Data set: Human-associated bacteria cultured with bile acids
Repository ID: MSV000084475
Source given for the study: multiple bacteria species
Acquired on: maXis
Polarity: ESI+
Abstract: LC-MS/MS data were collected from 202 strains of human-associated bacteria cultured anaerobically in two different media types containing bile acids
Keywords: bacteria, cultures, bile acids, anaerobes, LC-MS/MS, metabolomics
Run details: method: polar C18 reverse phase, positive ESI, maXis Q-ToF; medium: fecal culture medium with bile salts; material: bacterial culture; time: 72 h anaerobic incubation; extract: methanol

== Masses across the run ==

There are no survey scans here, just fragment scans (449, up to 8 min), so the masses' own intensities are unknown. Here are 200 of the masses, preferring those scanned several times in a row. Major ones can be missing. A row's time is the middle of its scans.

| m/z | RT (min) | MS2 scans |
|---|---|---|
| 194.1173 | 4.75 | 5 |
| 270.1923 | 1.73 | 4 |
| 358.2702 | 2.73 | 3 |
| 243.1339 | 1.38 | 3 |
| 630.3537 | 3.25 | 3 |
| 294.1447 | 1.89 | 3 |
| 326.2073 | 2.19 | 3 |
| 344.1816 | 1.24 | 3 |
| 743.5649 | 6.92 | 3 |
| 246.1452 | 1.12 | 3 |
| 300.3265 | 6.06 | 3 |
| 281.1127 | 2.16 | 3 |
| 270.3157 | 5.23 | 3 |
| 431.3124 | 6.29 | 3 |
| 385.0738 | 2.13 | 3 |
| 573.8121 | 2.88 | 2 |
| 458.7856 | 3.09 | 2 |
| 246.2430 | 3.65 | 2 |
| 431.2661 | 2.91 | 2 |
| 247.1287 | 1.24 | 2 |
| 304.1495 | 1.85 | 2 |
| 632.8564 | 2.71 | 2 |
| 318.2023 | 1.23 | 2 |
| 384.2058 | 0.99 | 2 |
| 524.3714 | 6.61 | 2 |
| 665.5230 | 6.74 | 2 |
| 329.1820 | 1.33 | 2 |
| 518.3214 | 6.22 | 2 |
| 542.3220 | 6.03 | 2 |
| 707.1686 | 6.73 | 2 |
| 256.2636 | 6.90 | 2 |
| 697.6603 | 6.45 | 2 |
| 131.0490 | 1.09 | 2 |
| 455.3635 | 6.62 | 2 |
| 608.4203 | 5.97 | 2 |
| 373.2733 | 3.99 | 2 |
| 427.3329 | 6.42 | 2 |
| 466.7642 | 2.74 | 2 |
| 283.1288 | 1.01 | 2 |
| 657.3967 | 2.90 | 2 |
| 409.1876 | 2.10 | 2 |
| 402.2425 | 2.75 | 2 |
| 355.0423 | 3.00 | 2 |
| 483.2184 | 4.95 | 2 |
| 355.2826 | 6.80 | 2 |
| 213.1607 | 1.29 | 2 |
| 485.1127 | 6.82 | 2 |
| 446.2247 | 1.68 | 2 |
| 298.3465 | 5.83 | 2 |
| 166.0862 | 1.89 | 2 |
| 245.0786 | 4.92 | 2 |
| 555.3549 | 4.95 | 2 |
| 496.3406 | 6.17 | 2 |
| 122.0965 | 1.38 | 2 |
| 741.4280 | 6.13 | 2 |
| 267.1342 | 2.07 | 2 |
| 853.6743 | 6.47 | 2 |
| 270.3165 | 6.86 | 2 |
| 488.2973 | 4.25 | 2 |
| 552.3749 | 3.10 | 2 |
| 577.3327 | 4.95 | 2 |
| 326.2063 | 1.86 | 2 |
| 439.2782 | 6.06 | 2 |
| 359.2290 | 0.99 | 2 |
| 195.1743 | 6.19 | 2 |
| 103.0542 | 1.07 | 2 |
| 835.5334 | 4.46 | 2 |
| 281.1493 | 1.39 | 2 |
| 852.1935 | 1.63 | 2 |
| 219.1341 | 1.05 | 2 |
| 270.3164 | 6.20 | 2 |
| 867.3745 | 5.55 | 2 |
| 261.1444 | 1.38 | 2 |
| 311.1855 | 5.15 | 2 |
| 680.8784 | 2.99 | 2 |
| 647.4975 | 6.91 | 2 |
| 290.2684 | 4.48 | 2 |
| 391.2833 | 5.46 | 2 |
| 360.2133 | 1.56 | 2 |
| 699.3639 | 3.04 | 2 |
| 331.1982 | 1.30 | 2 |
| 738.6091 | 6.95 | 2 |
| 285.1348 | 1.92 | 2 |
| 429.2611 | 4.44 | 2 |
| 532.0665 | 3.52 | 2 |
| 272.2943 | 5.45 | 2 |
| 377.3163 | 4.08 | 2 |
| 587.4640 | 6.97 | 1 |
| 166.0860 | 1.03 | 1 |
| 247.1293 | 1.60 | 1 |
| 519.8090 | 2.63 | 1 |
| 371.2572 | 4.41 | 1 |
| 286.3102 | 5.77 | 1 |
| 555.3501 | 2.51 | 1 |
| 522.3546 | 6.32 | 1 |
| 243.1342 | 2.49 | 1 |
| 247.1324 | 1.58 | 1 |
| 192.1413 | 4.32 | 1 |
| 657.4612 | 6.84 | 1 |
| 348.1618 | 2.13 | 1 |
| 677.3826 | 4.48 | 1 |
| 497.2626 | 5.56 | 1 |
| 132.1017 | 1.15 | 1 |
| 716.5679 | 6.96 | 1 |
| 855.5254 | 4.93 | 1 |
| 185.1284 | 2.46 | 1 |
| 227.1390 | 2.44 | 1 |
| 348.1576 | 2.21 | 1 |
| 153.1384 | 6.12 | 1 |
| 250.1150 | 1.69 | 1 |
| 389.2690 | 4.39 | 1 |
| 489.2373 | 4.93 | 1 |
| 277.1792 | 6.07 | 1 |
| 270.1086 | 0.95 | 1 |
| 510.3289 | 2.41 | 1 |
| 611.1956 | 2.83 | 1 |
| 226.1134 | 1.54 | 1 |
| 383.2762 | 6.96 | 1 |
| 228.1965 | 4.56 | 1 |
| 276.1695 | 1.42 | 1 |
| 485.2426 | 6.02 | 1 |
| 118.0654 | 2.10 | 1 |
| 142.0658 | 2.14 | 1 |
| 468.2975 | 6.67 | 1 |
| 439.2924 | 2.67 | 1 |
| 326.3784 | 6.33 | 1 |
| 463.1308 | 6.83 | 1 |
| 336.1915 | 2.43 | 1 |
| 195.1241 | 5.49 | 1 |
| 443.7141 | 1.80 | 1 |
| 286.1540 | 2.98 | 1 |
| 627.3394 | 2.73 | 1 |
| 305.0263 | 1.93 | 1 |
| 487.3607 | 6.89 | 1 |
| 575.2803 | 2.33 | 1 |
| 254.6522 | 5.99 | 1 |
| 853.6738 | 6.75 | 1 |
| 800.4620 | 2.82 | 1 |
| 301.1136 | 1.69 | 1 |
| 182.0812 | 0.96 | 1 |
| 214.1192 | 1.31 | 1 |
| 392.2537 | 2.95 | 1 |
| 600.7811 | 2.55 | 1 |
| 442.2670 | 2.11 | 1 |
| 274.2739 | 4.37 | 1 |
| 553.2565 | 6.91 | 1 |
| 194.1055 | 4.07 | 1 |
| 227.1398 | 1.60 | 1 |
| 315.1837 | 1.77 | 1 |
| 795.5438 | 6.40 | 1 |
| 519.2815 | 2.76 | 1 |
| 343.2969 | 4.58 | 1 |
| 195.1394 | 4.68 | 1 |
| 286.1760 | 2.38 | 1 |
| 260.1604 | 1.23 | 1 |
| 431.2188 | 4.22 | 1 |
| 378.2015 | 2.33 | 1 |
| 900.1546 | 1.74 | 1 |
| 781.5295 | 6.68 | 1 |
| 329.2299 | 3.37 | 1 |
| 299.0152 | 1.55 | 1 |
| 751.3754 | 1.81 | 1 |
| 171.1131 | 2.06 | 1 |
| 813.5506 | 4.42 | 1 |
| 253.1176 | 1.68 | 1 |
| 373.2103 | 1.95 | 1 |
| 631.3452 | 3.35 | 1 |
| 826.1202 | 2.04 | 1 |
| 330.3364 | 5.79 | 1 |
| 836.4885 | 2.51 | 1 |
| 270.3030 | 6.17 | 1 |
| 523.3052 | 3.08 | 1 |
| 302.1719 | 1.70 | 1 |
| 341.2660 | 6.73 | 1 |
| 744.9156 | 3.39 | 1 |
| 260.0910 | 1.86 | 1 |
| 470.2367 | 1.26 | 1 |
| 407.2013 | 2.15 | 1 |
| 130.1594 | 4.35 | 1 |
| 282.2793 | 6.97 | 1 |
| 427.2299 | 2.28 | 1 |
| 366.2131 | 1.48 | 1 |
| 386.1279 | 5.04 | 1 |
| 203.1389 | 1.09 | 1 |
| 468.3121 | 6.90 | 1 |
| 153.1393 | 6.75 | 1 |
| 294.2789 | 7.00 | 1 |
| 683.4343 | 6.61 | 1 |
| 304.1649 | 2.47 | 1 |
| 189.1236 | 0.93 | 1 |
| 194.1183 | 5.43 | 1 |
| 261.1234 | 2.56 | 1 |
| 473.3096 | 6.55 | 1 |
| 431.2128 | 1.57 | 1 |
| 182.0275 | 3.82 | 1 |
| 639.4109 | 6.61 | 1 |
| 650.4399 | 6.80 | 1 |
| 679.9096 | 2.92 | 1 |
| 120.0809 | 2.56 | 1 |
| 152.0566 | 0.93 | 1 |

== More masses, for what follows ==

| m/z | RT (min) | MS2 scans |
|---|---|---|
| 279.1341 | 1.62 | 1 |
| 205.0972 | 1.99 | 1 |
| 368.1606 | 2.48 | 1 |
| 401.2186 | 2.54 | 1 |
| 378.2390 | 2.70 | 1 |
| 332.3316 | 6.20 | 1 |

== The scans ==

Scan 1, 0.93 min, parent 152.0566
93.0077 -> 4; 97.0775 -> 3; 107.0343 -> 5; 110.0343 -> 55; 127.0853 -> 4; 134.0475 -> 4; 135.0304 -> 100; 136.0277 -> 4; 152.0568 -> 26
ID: C5H5N5O, seen as [M+H]+. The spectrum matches guanine, Nc1nc(=O)c2[nH]cnc2[nH]1 (MSI level 2). Class: Organoheterocyclic compounds / Imidazopyrimidines.
Annotated peaks: m/z 110.0343 C4H4N3O+ (CH2N2 lost); m/z 135.0304 C5H3N4O+ (NH3 lost); m/z 152.0568 precursor

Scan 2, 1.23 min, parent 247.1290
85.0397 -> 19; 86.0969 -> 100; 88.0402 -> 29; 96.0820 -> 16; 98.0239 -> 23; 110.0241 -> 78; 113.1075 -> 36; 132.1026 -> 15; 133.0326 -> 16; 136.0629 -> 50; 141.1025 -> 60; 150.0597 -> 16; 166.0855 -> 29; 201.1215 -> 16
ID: [M+H]+ of C10H18N2O5; a weak lead is aspartylleucine, CC(C)CC(NC(=O)C(N)CC(=O)O)C(=O)O or something close to it. Class: Carboxylic acids and derivatives.
Annotated peaks: m/z 85.0397 C3H5N2O+; m/z 86.0969 C5H12N+; m/z 88.0402 C3H6NO2+; m/z 98.0239 C4H4NO2+; m/z 110.0241 C5H4NO2+; m/z 113.1075 C6H13N2+; m/z 132.1026 C6H14NO2+; m/z 136.0629 C7H8N2O+•; m/z 141.1025 C7H13N2O+; m/z 166.0855 C9H12NO2+

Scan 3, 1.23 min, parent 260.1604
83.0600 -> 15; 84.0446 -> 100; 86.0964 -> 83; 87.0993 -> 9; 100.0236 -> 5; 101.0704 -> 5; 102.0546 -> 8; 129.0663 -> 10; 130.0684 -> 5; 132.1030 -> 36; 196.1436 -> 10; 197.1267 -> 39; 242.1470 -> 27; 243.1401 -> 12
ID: [M+H]+ of C11H21N3O4; a weak lead is Gln-Leu, CC(C)CC(NC(=O)C(N)CCC(N)=O)C(=O)O or something close to it. Class: Carboxylic acids and derivatives.
Annotated peaks: m/z 83.0600 C4H7N2+; m/z 84.0446 C4H6NO+; m/z 86.0964 C5H12N+; m/z 101.0704 C4H9N2O+; m/z 102.0546 C4H8NO2+; m/z 129.0663 C5H9N2O2+; m/z 132.1030 C6H14NO2+; m/z 196.1436 C10H18N3O+ (CH2O2 + H2O lost)

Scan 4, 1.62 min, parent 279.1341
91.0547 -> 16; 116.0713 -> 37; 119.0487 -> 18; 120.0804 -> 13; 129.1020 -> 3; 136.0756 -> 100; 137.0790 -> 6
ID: [M+H]+ of C14H18N2O4. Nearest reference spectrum tyrosyl-proline, NC(Cc1ccc(O)cc1)C(=O)N1CCCC1C(=O)O; the fit is partial, so an isomer is as likely. (Carboxylic acids and derivatives).
Annotated peaks: m/z 91.0547 C7H7+; m/z 116.0713 C5H10NO2+; m/z 119.0487 C8H7O+; m/z 120.0804 C8H10N+; m/z 136.0756 C8H10NO+

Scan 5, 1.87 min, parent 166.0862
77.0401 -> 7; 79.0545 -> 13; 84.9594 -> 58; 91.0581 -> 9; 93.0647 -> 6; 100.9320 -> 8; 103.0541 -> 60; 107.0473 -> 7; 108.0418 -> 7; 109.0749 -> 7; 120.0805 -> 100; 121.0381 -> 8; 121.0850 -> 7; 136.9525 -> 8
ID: [M+H]+ of C9H11NO2, probably Phenylalanine, NC(Cc1ccccc1)C(=O)O. A better scan would help confirm this.
Possible structures for C9H11NO2 [M+H]+ (probability): Phenylalanine, NC(Cc1ccccc1)C(=O)O 0.82; something else 0.18
Annotated peaks: m/z 79.0545 C6H7+ (C3H5NO2 lost); m/z 103.0541 C8H7+ (CH5NO2 lost); m/z 120.0805 C8H10N+ phenylalanine immonium

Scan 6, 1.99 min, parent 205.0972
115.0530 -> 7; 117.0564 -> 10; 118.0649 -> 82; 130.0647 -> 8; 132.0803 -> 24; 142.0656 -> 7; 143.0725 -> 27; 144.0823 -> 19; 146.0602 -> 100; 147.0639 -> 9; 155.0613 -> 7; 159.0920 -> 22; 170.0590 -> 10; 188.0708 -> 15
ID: C11H12N2O2, [M+H]+: Tryptophan or an isomer (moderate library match). NC(Cc1c[nH]c2ccccc12)C(=O)O. (Organoheterocyclic compounds > Indoles and derivatives).
Annotated peaks: m/z 118.0649 C8H8N+ (C3H5NO2 lost); m/z 130.0647 C9H8N+ (C2H5NO2 lost); m/z 132.0803 C9H10N+ (C2H3NO2 lost); m/z 142.0656 C10H8N+ (CH5NO2 lost); m/z 143.0725 C10H9N+•; m/z 146.0602 C9H8NO+ (C2H5NO lost); m/z 159.0920 C10H11N2+ (CH2O2 lost); m/z 188.0708 C11H10NO2+ (NH3 lost)

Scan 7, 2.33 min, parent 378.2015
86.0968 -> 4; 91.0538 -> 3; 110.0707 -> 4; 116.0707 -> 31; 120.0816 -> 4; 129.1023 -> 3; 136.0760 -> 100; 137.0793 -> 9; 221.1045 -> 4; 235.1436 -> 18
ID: [M+H]+ of C19H27N3O5; probably Tyr-Val-Pro, CC(C)C(NC(=O)C(N)Cc1ccc(O)cc1)C(=O)N1CCCC1C(=O)O or a near isomer. Class: Carboxylic acids and derivatives.
Annotated peaks: m/z 116.0707 C5H10NO2+; m/z 120.0816 C8H10N+; m/z 136.0760 C8H10NO+; m/z 235.1436 C13H19N2O2+

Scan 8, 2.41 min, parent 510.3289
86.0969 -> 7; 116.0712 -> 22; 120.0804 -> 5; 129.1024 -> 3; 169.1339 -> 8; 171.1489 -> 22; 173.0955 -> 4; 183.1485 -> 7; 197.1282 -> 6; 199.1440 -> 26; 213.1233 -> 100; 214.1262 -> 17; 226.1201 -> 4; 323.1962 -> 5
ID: [M+H]+ of C25H43N5O6; probably CC(C)C(N)C(=O)NC(C(=O)NC(C(=O)N1CCCC1C(=O)N1CCCC1C(=O)O)C(C)C)C(C)C or a near isomer. Class: Polypeptides.
Annotated peaks: m/z 86.0969 C5H12N+; m/z 116.0712 C5H10NO2+; m/z 120.0804 C8H10N+; m/z 169.1339 C9H17N2O+; m/z 171.1489 C9H19N2O+; m/z 197.1282 C10H17N2O2+; m/z 199.1440 C10H19N2O2+; m/z 213.1233 C10H17N2O3+; m/z 323.1962 C17H27N2O4+

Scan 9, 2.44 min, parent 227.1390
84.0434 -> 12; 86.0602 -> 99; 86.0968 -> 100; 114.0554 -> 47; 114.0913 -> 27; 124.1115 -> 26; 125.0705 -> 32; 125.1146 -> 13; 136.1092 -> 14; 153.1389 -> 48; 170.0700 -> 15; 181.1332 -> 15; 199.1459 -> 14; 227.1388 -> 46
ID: Formula C11H18N2O3, ion [M+H]+. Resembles cyclo(L-Leu-L-4-Hyp) (CC(C)CC1NC(=O)C2CC(O)CN2C1=O) but not peak for peak; possibly an isomer. Belongs to Organic acids and derivatives / Carboxylic acids and derivatives.
Annotated peaks: m/z 86.0602 C4H8NO+; m/z 86.0968 C5H12N+; m/z 114.0554 C5H8NO2+; m/z 114.0913 C6H12NO+; m/z 124.1115 C8H14N+; m/z 153.1389 C9H17N2+ (C2H2O3 lost); m/z 181.1332 C10H17N2O+ (CH2O2 lost); m/z 227.1388 precursor

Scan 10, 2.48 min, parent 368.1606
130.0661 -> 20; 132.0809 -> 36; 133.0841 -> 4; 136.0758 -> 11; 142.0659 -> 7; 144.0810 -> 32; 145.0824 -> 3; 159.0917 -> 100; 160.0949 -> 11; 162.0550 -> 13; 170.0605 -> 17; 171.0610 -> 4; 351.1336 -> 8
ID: [M+H]+ of C20H21N3O4; probably Tryptophyltyrosine, NC(Cc1c[nH]c2ccccc12)C(=O)NC(Cc1ccc(O)cc1)C(=O)O or a near isomer. Class: Carboxylic acids and derivatives.
Annotated peaks: m/z 130.0661 C9H8N+; m/z 132.0809 C9H10N+; m/z 136.0758 C8H10NO+; m/z 142.0659 C10H8N+; m/z 144.0810 C10H10N+; m/z 159.0917 C10H11N2+; m/z 162.0550 C9H8NO2+; m/z 170.0605 C11H8NO+; m/z 351.1336 C20H19N2O4+ (NH3 lost)

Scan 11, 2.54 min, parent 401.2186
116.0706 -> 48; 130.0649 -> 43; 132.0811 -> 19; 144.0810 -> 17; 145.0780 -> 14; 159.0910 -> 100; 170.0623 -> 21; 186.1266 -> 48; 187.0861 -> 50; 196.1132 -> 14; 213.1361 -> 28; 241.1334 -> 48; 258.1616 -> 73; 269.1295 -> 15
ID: [M+H]+ of C21H28N4O4; probably CC(C)C(NC(=O)C(N)Cc1c[nH]c2ccccc12)C(=O)N1CCCC1C(=O)O or a near isomer. Class: Carboxylic acids and derivatives.
Annotated peaks: m/z 116.0706 C5H10NO2+; m/z 130.0649 C9H8N+; m/z 132.0811 C9H10N+; m/z 144.0810 C10H10N+; m/z 159.0910 C10H11N2+; m/z 187.0861 C11H11N2O+; m/z 196.1132 C14H14N+; m/z 241.1334 C15H17N2O+; m/z 258.1616 C15H20N3O+; m/z 269.1295 C16H17N2O2+

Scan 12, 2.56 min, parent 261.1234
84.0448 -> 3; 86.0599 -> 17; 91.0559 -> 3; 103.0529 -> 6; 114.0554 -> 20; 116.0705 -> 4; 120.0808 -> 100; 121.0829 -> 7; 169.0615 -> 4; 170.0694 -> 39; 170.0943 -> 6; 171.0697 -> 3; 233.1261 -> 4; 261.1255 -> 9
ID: Level 3: C14H16N2O3 | [M+H]+ | cyclo(Phe-4-Hyp) or isomer | O=C1NC(Cc2ccccc2)C(=O)N2CC(O)CC12. Class: Carboxylic acids and derivatives.
Annotated peaks: m/z 114.0554 C5H8NO2+; m/z 120.0808 C8H10N+; m/z 170.0694 C7H10N2O3+•

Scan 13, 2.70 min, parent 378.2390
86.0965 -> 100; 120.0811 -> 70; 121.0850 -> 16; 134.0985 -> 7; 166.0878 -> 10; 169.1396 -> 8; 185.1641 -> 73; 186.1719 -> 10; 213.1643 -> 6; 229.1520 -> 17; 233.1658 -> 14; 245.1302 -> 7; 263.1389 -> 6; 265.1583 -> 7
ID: [M+H]+ of C20H31N3O4; a weak lead is Ile-Val-Phe, CCC(C)C(N)C(=O)NC(C(=O)NC(Cc1ccccc1)C(=O)O)C(C)C or something close to it. Class: Polypeptides.
Possible structures for C20H31N3O4 [M+H]+ (probability): Ile-Val-Phe, CCC(C)C(N)C(=O)NC(C(=O)NC(Cc1ccccc1)C(=O)O)C(C)C 0.12; Leu-Val-Phe, CC(C)CC(N)C(=O)NC(C(=O)NC(Cc1ccccc1)C(=O)O)C(C)C 0.10; Val-Leu-Phe, CC(C)CC(NC(=O)C(N)C(C)C)C(=O)NC(Cc1ccccc1)C(=O)O 0.07; Val-Ile-Phe, CCC(C)C(NC(=O)C(N)C(C)C)C(=O)NC(Cc1ccccc1)C(=O)O 0.06; something else 0.65
Annotated peaks: m/z 86.0965 C5H12N+; m/z 120.0811 C8H10N+; m/z 185.1641 C10H21N2O+; m/z 213.1643 C16H21+; m/z 233.1658 C14H21N2O+; m/z 245.1302 C14H17N2O2+; m/z 263.1389 C14H19N2O3+; m/z 265.1583 C19H21O+

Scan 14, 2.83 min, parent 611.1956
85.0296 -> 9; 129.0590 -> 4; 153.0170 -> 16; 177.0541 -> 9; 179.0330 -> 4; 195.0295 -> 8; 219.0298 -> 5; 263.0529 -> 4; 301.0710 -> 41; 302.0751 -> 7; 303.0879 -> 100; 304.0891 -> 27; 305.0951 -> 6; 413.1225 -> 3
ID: Tentative: Hesperidin (C28H34O15, [M+H]+), COc1ccc(C2CC(=O)c3c(O)cc(OC4OC(COC5OC(C)C(O)C(O)C5O)C(O)C(O)C4O)cc3O2)cc1O, or a close isomer. Could also be Neohesperidin (COc1ccc(C2CC(=O)c3c(O)cc(OC4OC(CO)C(O)C(O)C4OC4OC(C)C(O)C(O)C4O)cc3O2)cc1O). Belongs to Flavonoids.
Annotated peaks: m/z 177.0541 C10H9O3+; m/z 195.0295 C9H7O5+; m/z 219.0298 C11H7O5+; m/z 301.0710 C16H13O6+; m/z 303.0879 C16H15O6+; m/z 413.1225 C22H21O8+

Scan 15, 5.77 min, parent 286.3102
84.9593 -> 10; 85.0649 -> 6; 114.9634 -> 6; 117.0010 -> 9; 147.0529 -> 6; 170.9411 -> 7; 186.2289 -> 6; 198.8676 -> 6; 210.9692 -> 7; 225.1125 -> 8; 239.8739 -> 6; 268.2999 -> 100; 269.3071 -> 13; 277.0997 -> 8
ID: Probably SPB 18:0;O, C18H39NO, as [M+H]+.
Annotated peaks: m/z 85.0649 C5H9O+; m/z 268.2999 C18H38N+ (H2O lost)

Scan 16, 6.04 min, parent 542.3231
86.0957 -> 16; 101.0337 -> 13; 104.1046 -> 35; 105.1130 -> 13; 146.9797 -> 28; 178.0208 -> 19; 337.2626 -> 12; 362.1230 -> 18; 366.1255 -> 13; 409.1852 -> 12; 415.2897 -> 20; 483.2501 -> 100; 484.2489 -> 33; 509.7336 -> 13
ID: Probably LPC 20:5, C28H48NO7P, as [M+H]+.

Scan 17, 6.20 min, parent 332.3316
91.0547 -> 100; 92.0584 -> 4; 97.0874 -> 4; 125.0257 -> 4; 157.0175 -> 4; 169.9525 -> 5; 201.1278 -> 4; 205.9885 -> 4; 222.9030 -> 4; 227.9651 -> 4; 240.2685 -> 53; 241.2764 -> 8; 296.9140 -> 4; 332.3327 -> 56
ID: [M]+ of C23H42N; probably Benzyl-dimethyl-tetradecylammonium, CCCCCCCCCCCCCC[N+](C)(C)Cc1ccccc1 or a near isomer. Class: Benzene and substituted derivatives. A better scan would help confirm this.
Possible structures for C23H42N [M]+ (probability): Benzyl-dimethyl-tetradecylammonium, CCCCCCCCCCCCCC[N+](C)(C)Cc1ccccc1 0.35; benzyl-dodecyl-methyl-propylazanium, CCCCCCCCCCCC[N+](C)(CCC)Cc1ccccc1 0.03; something else 0.62
Annotated peaks: m/z 91.0547 C7H7+; m/z 240.2685 C16H34N+ (C7H8 lost); m/z 332.3327 precursor

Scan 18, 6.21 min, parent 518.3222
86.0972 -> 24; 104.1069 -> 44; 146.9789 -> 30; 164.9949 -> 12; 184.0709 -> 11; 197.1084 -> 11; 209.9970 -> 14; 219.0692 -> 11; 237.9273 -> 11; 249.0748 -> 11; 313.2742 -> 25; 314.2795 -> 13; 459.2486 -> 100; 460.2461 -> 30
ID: Probably LPC 16:0, C24H50NO7P, as [M+Na]+.
Annotated peaks: m/z 86.0972 C5H12N+; m/z 104.1069 C5H14NO+; m/z 313.2742 C19H37O3+; m/z 459.2486 C21H41NaO7P+ (C3H9N lost); m/z 460.2461 C20H40NNaO7P+ (C4H10 lost)

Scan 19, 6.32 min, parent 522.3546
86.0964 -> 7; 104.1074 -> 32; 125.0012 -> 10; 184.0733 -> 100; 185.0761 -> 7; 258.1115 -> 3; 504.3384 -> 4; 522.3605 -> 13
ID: [M+H]+ of LPC 18:1, C26H52NO7P (rule-based lipid annotation).
Annotated peaks: m/z 86.0964 C5H12N+; m/z 104.1074 C5H14NO+; m/z 184.0733 C5H15NO4P+; m/z 522.3605 precursor

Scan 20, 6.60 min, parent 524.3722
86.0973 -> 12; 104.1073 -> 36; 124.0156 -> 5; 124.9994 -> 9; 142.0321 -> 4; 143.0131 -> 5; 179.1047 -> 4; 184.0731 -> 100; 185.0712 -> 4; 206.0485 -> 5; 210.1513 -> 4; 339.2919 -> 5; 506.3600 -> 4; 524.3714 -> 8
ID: [M+H]+ of LPC 18:0, C26H54NO7P (rule-based lipid annotation).
Annotated peaks: m/z 86.0973 C5H12N+; m/z 104.1073 C5H14NO+; m/z 124.0156 C2H7NO3P+; m/z 124.9994 C2H6O4P+; m/z 184.0731 C5H15NO4P+; m/z 506.3600 C26H53NO6P+ (H2O lost); m/z 524.3714 precursor

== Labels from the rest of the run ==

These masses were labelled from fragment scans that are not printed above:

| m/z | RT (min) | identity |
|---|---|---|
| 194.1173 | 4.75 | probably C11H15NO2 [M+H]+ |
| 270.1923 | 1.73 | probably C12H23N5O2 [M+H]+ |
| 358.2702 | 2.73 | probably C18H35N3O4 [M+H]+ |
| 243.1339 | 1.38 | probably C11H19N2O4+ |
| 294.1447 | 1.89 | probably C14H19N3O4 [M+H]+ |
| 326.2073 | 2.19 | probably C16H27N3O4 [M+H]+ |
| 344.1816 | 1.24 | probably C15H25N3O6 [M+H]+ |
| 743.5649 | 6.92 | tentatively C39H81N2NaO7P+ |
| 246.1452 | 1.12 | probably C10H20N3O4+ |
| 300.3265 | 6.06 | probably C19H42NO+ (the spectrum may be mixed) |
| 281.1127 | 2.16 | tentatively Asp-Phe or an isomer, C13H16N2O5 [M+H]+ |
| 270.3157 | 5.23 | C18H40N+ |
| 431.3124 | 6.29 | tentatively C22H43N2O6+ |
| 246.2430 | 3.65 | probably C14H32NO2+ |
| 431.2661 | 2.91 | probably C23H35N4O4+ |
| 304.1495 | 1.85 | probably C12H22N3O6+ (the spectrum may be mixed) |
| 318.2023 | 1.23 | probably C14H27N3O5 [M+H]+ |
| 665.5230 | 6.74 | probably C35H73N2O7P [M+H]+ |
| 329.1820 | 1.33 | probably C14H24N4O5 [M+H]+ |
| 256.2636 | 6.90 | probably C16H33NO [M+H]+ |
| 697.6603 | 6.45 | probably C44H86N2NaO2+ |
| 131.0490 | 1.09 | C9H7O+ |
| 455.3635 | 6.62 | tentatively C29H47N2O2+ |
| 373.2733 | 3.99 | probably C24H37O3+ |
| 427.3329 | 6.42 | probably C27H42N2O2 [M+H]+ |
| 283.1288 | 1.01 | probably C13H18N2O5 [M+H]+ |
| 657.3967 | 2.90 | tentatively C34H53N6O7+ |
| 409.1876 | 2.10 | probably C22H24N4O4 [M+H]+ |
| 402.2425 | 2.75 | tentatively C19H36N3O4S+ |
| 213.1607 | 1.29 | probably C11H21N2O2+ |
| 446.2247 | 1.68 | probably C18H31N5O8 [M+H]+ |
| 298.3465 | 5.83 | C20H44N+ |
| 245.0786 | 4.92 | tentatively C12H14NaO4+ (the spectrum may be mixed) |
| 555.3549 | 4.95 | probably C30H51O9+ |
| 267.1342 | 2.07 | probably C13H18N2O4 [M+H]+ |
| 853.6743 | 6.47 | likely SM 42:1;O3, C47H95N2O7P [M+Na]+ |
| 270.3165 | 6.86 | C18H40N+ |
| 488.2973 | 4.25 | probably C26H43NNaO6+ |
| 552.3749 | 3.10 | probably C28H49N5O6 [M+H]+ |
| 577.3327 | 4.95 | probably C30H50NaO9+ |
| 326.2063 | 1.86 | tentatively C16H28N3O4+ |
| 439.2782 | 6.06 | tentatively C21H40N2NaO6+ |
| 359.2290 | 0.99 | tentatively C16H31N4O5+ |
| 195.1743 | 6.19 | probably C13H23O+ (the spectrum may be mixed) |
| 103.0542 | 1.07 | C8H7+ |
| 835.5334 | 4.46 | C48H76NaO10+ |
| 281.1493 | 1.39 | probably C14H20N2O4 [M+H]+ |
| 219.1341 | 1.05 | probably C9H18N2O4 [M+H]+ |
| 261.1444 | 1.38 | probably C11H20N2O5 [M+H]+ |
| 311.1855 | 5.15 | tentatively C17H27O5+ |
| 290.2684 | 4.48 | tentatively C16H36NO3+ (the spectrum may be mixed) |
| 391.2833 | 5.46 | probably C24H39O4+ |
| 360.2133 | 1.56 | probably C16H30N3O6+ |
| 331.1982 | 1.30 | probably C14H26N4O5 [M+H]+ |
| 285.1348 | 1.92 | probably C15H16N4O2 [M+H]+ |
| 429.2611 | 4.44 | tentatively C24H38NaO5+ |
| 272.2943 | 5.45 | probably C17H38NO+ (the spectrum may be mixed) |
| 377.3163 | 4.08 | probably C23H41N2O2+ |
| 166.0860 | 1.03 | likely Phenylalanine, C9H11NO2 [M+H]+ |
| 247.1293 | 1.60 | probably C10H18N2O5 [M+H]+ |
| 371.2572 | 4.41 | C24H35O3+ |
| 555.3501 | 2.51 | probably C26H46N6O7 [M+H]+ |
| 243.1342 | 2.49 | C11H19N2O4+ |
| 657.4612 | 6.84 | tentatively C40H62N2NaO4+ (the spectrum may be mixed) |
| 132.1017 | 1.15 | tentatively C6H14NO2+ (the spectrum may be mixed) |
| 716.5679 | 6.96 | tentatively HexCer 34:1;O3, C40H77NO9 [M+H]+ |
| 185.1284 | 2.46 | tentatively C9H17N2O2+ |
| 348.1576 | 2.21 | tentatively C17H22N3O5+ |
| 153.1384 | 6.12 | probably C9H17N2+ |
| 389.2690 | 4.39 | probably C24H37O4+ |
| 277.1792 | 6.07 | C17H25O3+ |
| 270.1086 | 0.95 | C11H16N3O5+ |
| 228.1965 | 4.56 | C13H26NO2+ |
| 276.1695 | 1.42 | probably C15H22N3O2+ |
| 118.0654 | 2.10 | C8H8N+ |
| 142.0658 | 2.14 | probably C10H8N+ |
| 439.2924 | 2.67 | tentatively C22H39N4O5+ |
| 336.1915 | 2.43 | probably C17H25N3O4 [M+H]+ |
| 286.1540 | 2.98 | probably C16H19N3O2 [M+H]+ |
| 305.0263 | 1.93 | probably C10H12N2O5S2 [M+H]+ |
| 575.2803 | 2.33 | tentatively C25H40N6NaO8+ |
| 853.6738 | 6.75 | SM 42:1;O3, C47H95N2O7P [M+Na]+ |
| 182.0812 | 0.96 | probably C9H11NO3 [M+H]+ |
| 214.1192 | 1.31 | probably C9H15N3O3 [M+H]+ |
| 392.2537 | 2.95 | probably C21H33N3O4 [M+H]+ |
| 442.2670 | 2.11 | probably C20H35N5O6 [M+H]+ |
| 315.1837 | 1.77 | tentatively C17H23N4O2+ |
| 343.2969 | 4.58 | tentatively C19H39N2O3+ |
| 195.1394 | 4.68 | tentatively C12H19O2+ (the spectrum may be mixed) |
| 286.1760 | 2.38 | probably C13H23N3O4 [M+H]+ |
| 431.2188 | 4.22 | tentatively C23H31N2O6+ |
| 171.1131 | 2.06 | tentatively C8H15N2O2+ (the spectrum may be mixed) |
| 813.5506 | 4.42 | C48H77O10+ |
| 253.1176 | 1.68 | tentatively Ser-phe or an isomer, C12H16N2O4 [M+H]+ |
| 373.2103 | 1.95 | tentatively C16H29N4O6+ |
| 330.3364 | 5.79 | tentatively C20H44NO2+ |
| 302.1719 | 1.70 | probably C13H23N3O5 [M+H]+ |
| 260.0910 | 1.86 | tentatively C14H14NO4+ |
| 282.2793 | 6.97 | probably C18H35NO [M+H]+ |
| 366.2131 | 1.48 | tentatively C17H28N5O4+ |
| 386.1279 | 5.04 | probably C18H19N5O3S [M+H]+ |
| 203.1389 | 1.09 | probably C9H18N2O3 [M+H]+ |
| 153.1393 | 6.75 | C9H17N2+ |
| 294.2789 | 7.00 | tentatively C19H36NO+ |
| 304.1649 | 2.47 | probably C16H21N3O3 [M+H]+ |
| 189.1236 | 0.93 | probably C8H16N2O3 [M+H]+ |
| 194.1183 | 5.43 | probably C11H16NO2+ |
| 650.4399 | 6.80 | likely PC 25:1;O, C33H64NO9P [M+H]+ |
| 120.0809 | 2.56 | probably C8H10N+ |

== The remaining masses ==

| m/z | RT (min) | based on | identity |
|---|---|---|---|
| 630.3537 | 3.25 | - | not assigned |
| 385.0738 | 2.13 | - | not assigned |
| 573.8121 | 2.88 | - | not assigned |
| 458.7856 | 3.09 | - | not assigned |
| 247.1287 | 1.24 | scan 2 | tentatively aspartylleucine or an isomer, C10H18N2O5 [M+H]+ |
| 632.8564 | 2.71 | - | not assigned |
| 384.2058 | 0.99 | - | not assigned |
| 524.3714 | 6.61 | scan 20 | LPC 18:0, C26H54NO7P [M+H]+ |
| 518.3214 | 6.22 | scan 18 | likely LPC 16:0, C24H50NO7P [M+Na]+ |
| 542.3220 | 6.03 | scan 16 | likely LPC 20:5, C28H48NO7P [M+H]+ |
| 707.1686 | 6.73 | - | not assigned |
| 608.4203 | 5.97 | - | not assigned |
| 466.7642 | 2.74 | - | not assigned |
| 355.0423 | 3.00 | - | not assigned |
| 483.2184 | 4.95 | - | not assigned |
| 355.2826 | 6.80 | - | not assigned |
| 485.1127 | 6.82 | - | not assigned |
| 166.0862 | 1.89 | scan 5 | likely Phenylalanine, C9H11NO2 [M+H]+ |
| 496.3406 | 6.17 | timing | probably [M+H]+ of the molecule that gives 518.3214 (likely LPC 16:0) |
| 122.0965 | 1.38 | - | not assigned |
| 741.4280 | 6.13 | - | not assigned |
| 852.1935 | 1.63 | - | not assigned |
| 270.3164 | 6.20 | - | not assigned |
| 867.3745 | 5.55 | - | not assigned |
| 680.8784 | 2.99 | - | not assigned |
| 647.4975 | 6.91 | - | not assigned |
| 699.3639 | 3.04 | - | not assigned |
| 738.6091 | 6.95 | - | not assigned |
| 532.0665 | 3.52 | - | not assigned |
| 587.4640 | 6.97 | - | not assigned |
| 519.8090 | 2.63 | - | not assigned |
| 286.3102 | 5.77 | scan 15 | likely SPB 18:0;O, C18H39NO [M+H]+ |
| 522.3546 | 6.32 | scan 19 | LPC 18:1, C26H52NO7P [M+H]+ |
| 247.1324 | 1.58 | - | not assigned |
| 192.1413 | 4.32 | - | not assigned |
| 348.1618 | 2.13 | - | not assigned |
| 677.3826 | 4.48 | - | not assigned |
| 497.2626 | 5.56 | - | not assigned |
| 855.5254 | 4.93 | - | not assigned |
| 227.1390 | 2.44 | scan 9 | tentatively cyclo(L-Leu-L-4-Hyp) or an isomer, C11H18N2O3 [M+H]+ |
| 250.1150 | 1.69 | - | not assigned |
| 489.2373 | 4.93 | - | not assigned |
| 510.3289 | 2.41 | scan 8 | likely CC(C)C(N)C(=O)NC(C(=O)NC(C(=O)N1CCCC1C(=O)N1CCCC1C(=O)O)C(C)C)C(C)C or an isomer, C25H43N5O6 [M+H]+ |
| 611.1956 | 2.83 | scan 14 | tentatively Hesperidin or an isomer, C28H34O15 [M+H]+ |
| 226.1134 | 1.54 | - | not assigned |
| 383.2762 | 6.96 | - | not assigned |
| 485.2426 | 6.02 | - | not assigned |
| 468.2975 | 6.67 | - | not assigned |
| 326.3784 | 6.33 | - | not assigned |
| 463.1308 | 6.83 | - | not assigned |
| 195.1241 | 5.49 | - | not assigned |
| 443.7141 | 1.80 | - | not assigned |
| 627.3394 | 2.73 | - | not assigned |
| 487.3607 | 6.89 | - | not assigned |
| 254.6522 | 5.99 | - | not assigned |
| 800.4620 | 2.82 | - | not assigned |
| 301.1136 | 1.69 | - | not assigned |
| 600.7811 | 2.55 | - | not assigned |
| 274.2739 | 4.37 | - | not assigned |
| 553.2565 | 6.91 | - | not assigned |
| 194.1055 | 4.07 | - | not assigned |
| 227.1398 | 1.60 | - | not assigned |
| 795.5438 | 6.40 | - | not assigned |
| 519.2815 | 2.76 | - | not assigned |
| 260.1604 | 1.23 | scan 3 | tentatively Gln-Leu or an isomer, C11H21N3O4 [M+H]+ |
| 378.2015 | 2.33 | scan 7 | likely Tyr-Val-Pro or an isomer, C19H27N3O5 [M+H]+ |
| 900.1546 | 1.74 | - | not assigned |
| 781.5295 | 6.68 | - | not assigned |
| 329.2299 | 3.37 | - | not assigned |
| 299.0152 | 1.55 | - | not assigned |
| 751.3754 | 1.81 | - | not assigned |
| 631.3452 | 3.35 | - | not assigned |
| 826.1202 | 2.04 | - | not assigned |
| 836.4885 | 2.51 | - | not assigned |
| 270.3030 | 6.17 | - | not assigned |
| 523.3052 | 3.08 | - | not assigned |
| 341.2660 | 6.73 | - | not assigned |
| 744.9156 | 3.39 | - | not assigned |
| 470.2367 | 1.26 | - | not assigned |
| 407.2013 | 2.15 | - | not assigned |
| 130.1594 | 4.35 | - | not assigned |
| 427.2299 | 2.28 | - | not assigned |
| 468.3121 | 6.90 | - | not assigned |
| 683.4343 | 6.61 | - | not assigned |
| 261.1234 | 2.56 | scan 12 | tentatively cyclo(Phe-4-Hyp) or an isomer, C14H16N2O3 [M+H]+ |
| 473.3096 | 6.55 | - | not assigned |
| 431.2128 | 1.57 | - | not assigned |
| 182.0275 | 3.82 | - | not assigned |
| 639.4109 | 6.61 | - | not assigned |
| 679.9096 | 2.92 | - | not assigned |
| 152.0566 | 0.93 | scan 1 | putatively guanine, C5H5N5O [M+H]+ |
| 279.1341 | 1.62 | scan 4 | tentatively tyrosyl-proline or an isomer, C14H18N2O4 [M+H]+ |
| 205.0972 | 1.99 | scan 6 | tentatively Tryptophan or an isomer, C11H12N2O2 [M+H]+ |
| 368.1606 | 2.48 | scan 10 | likely Tryptophyltyrosine or an isomer, C20H21N3O4 [M+H]+ |
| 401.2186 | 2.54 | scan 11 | likely CC(C)C(NC(=O)C(N)Cc1c[nH]c2ccccc12)C(=O)N1CCCC1C(=O)O or an isomer, C21H28N4O4 [M+H]+ |
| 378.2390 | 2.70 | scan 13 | tentatively Ile-Val-Phe or an isomer, C20H31N3O4 [M+H]+ |
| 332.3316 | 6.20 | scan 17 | likely Benzyl-dimethyl-tetradecylammonium or an isomer, C23H42N [M]+, usually a lab contaminant |

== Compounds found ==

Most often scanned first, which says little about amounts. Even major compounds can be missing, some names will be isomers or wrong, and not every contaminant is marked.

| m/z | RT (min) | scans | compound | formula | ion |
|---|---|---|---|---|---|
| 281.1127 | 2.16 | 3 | tentatively Asp-Phe or an isomer | C13H16N2O5 | [M+H]+ |
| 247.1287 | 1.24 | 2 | tentatively aspartylleucine or an isomer | C10H18N2O5 | [M+H]+ |
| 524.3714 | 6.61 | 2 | LPC 18:0 | C26H54NO7P | [M+H]+ |
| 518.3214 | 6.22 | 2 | likely LPC 16:0 | C24H50NO7P | [M+Na]+ |
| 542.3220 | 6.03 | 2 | likely LPC 20:5 | C28H48NO7P | [M+H]+ |
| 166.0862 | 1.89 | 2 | likely Phenylalanine | C9H11NO2 | [M+H]+ |
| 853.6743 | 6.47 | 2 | likely SM 42:1;O3 | C47H95N2O7P | [M+Na]+ |
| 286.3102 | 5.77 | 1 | likely SPB 18:0;O | C18H39NO | [M+H]+ |
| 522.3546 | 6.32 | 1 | LPC 18:1 | C26H52NO7P | [M+H]+ |
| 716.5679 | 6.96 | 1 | tentatively HexCer 34:1;O3 | C40H77NO9 | [M+H]+ |
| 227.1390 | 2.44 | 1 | tentatively cyclo(L-Leu-L-4-Hyp) or an isomer | C11H18N2O3 | [M+H]+ |
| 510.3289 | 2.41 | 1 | likely CC(C)C(N)C(=O)NC(C(=O)NC(C(=O)N1CCCC1C(=O)N1CCCC1C(=O)O)C(C)C)C(C)C or an isomer | C25H43N5O6 | [M+H]+ |
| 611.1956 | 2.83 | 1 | tentatively Hesperidin or an isomer | C28H34O15 | [M+H]+ |
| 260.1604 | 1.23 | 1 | tentatively Gln-Leu or an isomer | C11H21N3O4 | [M+H]+ |
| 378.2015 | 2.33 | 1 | likely Tyr-Val-Pro or an isomer | C19H27N3O5 | [M+H]+ |
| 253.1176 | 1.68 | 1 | tentatively Ser-phe or an isomer | C12H16N2O4 | [M+H]+ |
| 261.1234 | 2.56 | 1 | tentatively cyclo(Phe-4-Hyp) or an isomer | C14H16N2O3 | [M+H]+ |
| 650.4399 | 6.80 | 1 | likely PC 25:1;O | C33H64NO9P | [M+H]+ |
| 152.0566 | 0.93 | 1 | putatively guanine | C5H5N5O | [M+H]+ |
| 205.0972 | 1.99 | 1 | tentatively Tryptophan or an isomer | C11H12N2O2 | [M+H]+ |
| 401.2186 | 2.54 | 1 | likely CC(C)C(NC(=O)C(N)Cc1c[nH]c2ccccc12)C(=O)N1CCCC1C(=O)O or an isomer | C21H28N4O4 | [M+H]+ |
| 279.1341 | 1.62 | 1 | tentatively tyrosyl-proline or an isomer | C14H18N2O4 | [M+H]+ |
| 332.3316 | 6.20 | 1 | likely Benzyl-dimethyl-tetradecylammonium or an isomer, usually a lab contaminant | C23H42N | [M]+ |
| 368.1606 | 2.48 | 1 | likely Tryptophyltyrosine or an isomer | C20H21N3O4 | [M+H]+ |
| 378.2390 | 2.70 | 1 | tentatively Ile-Val-Phe or an isomer | C20H31N3O4 | [M+H]+ |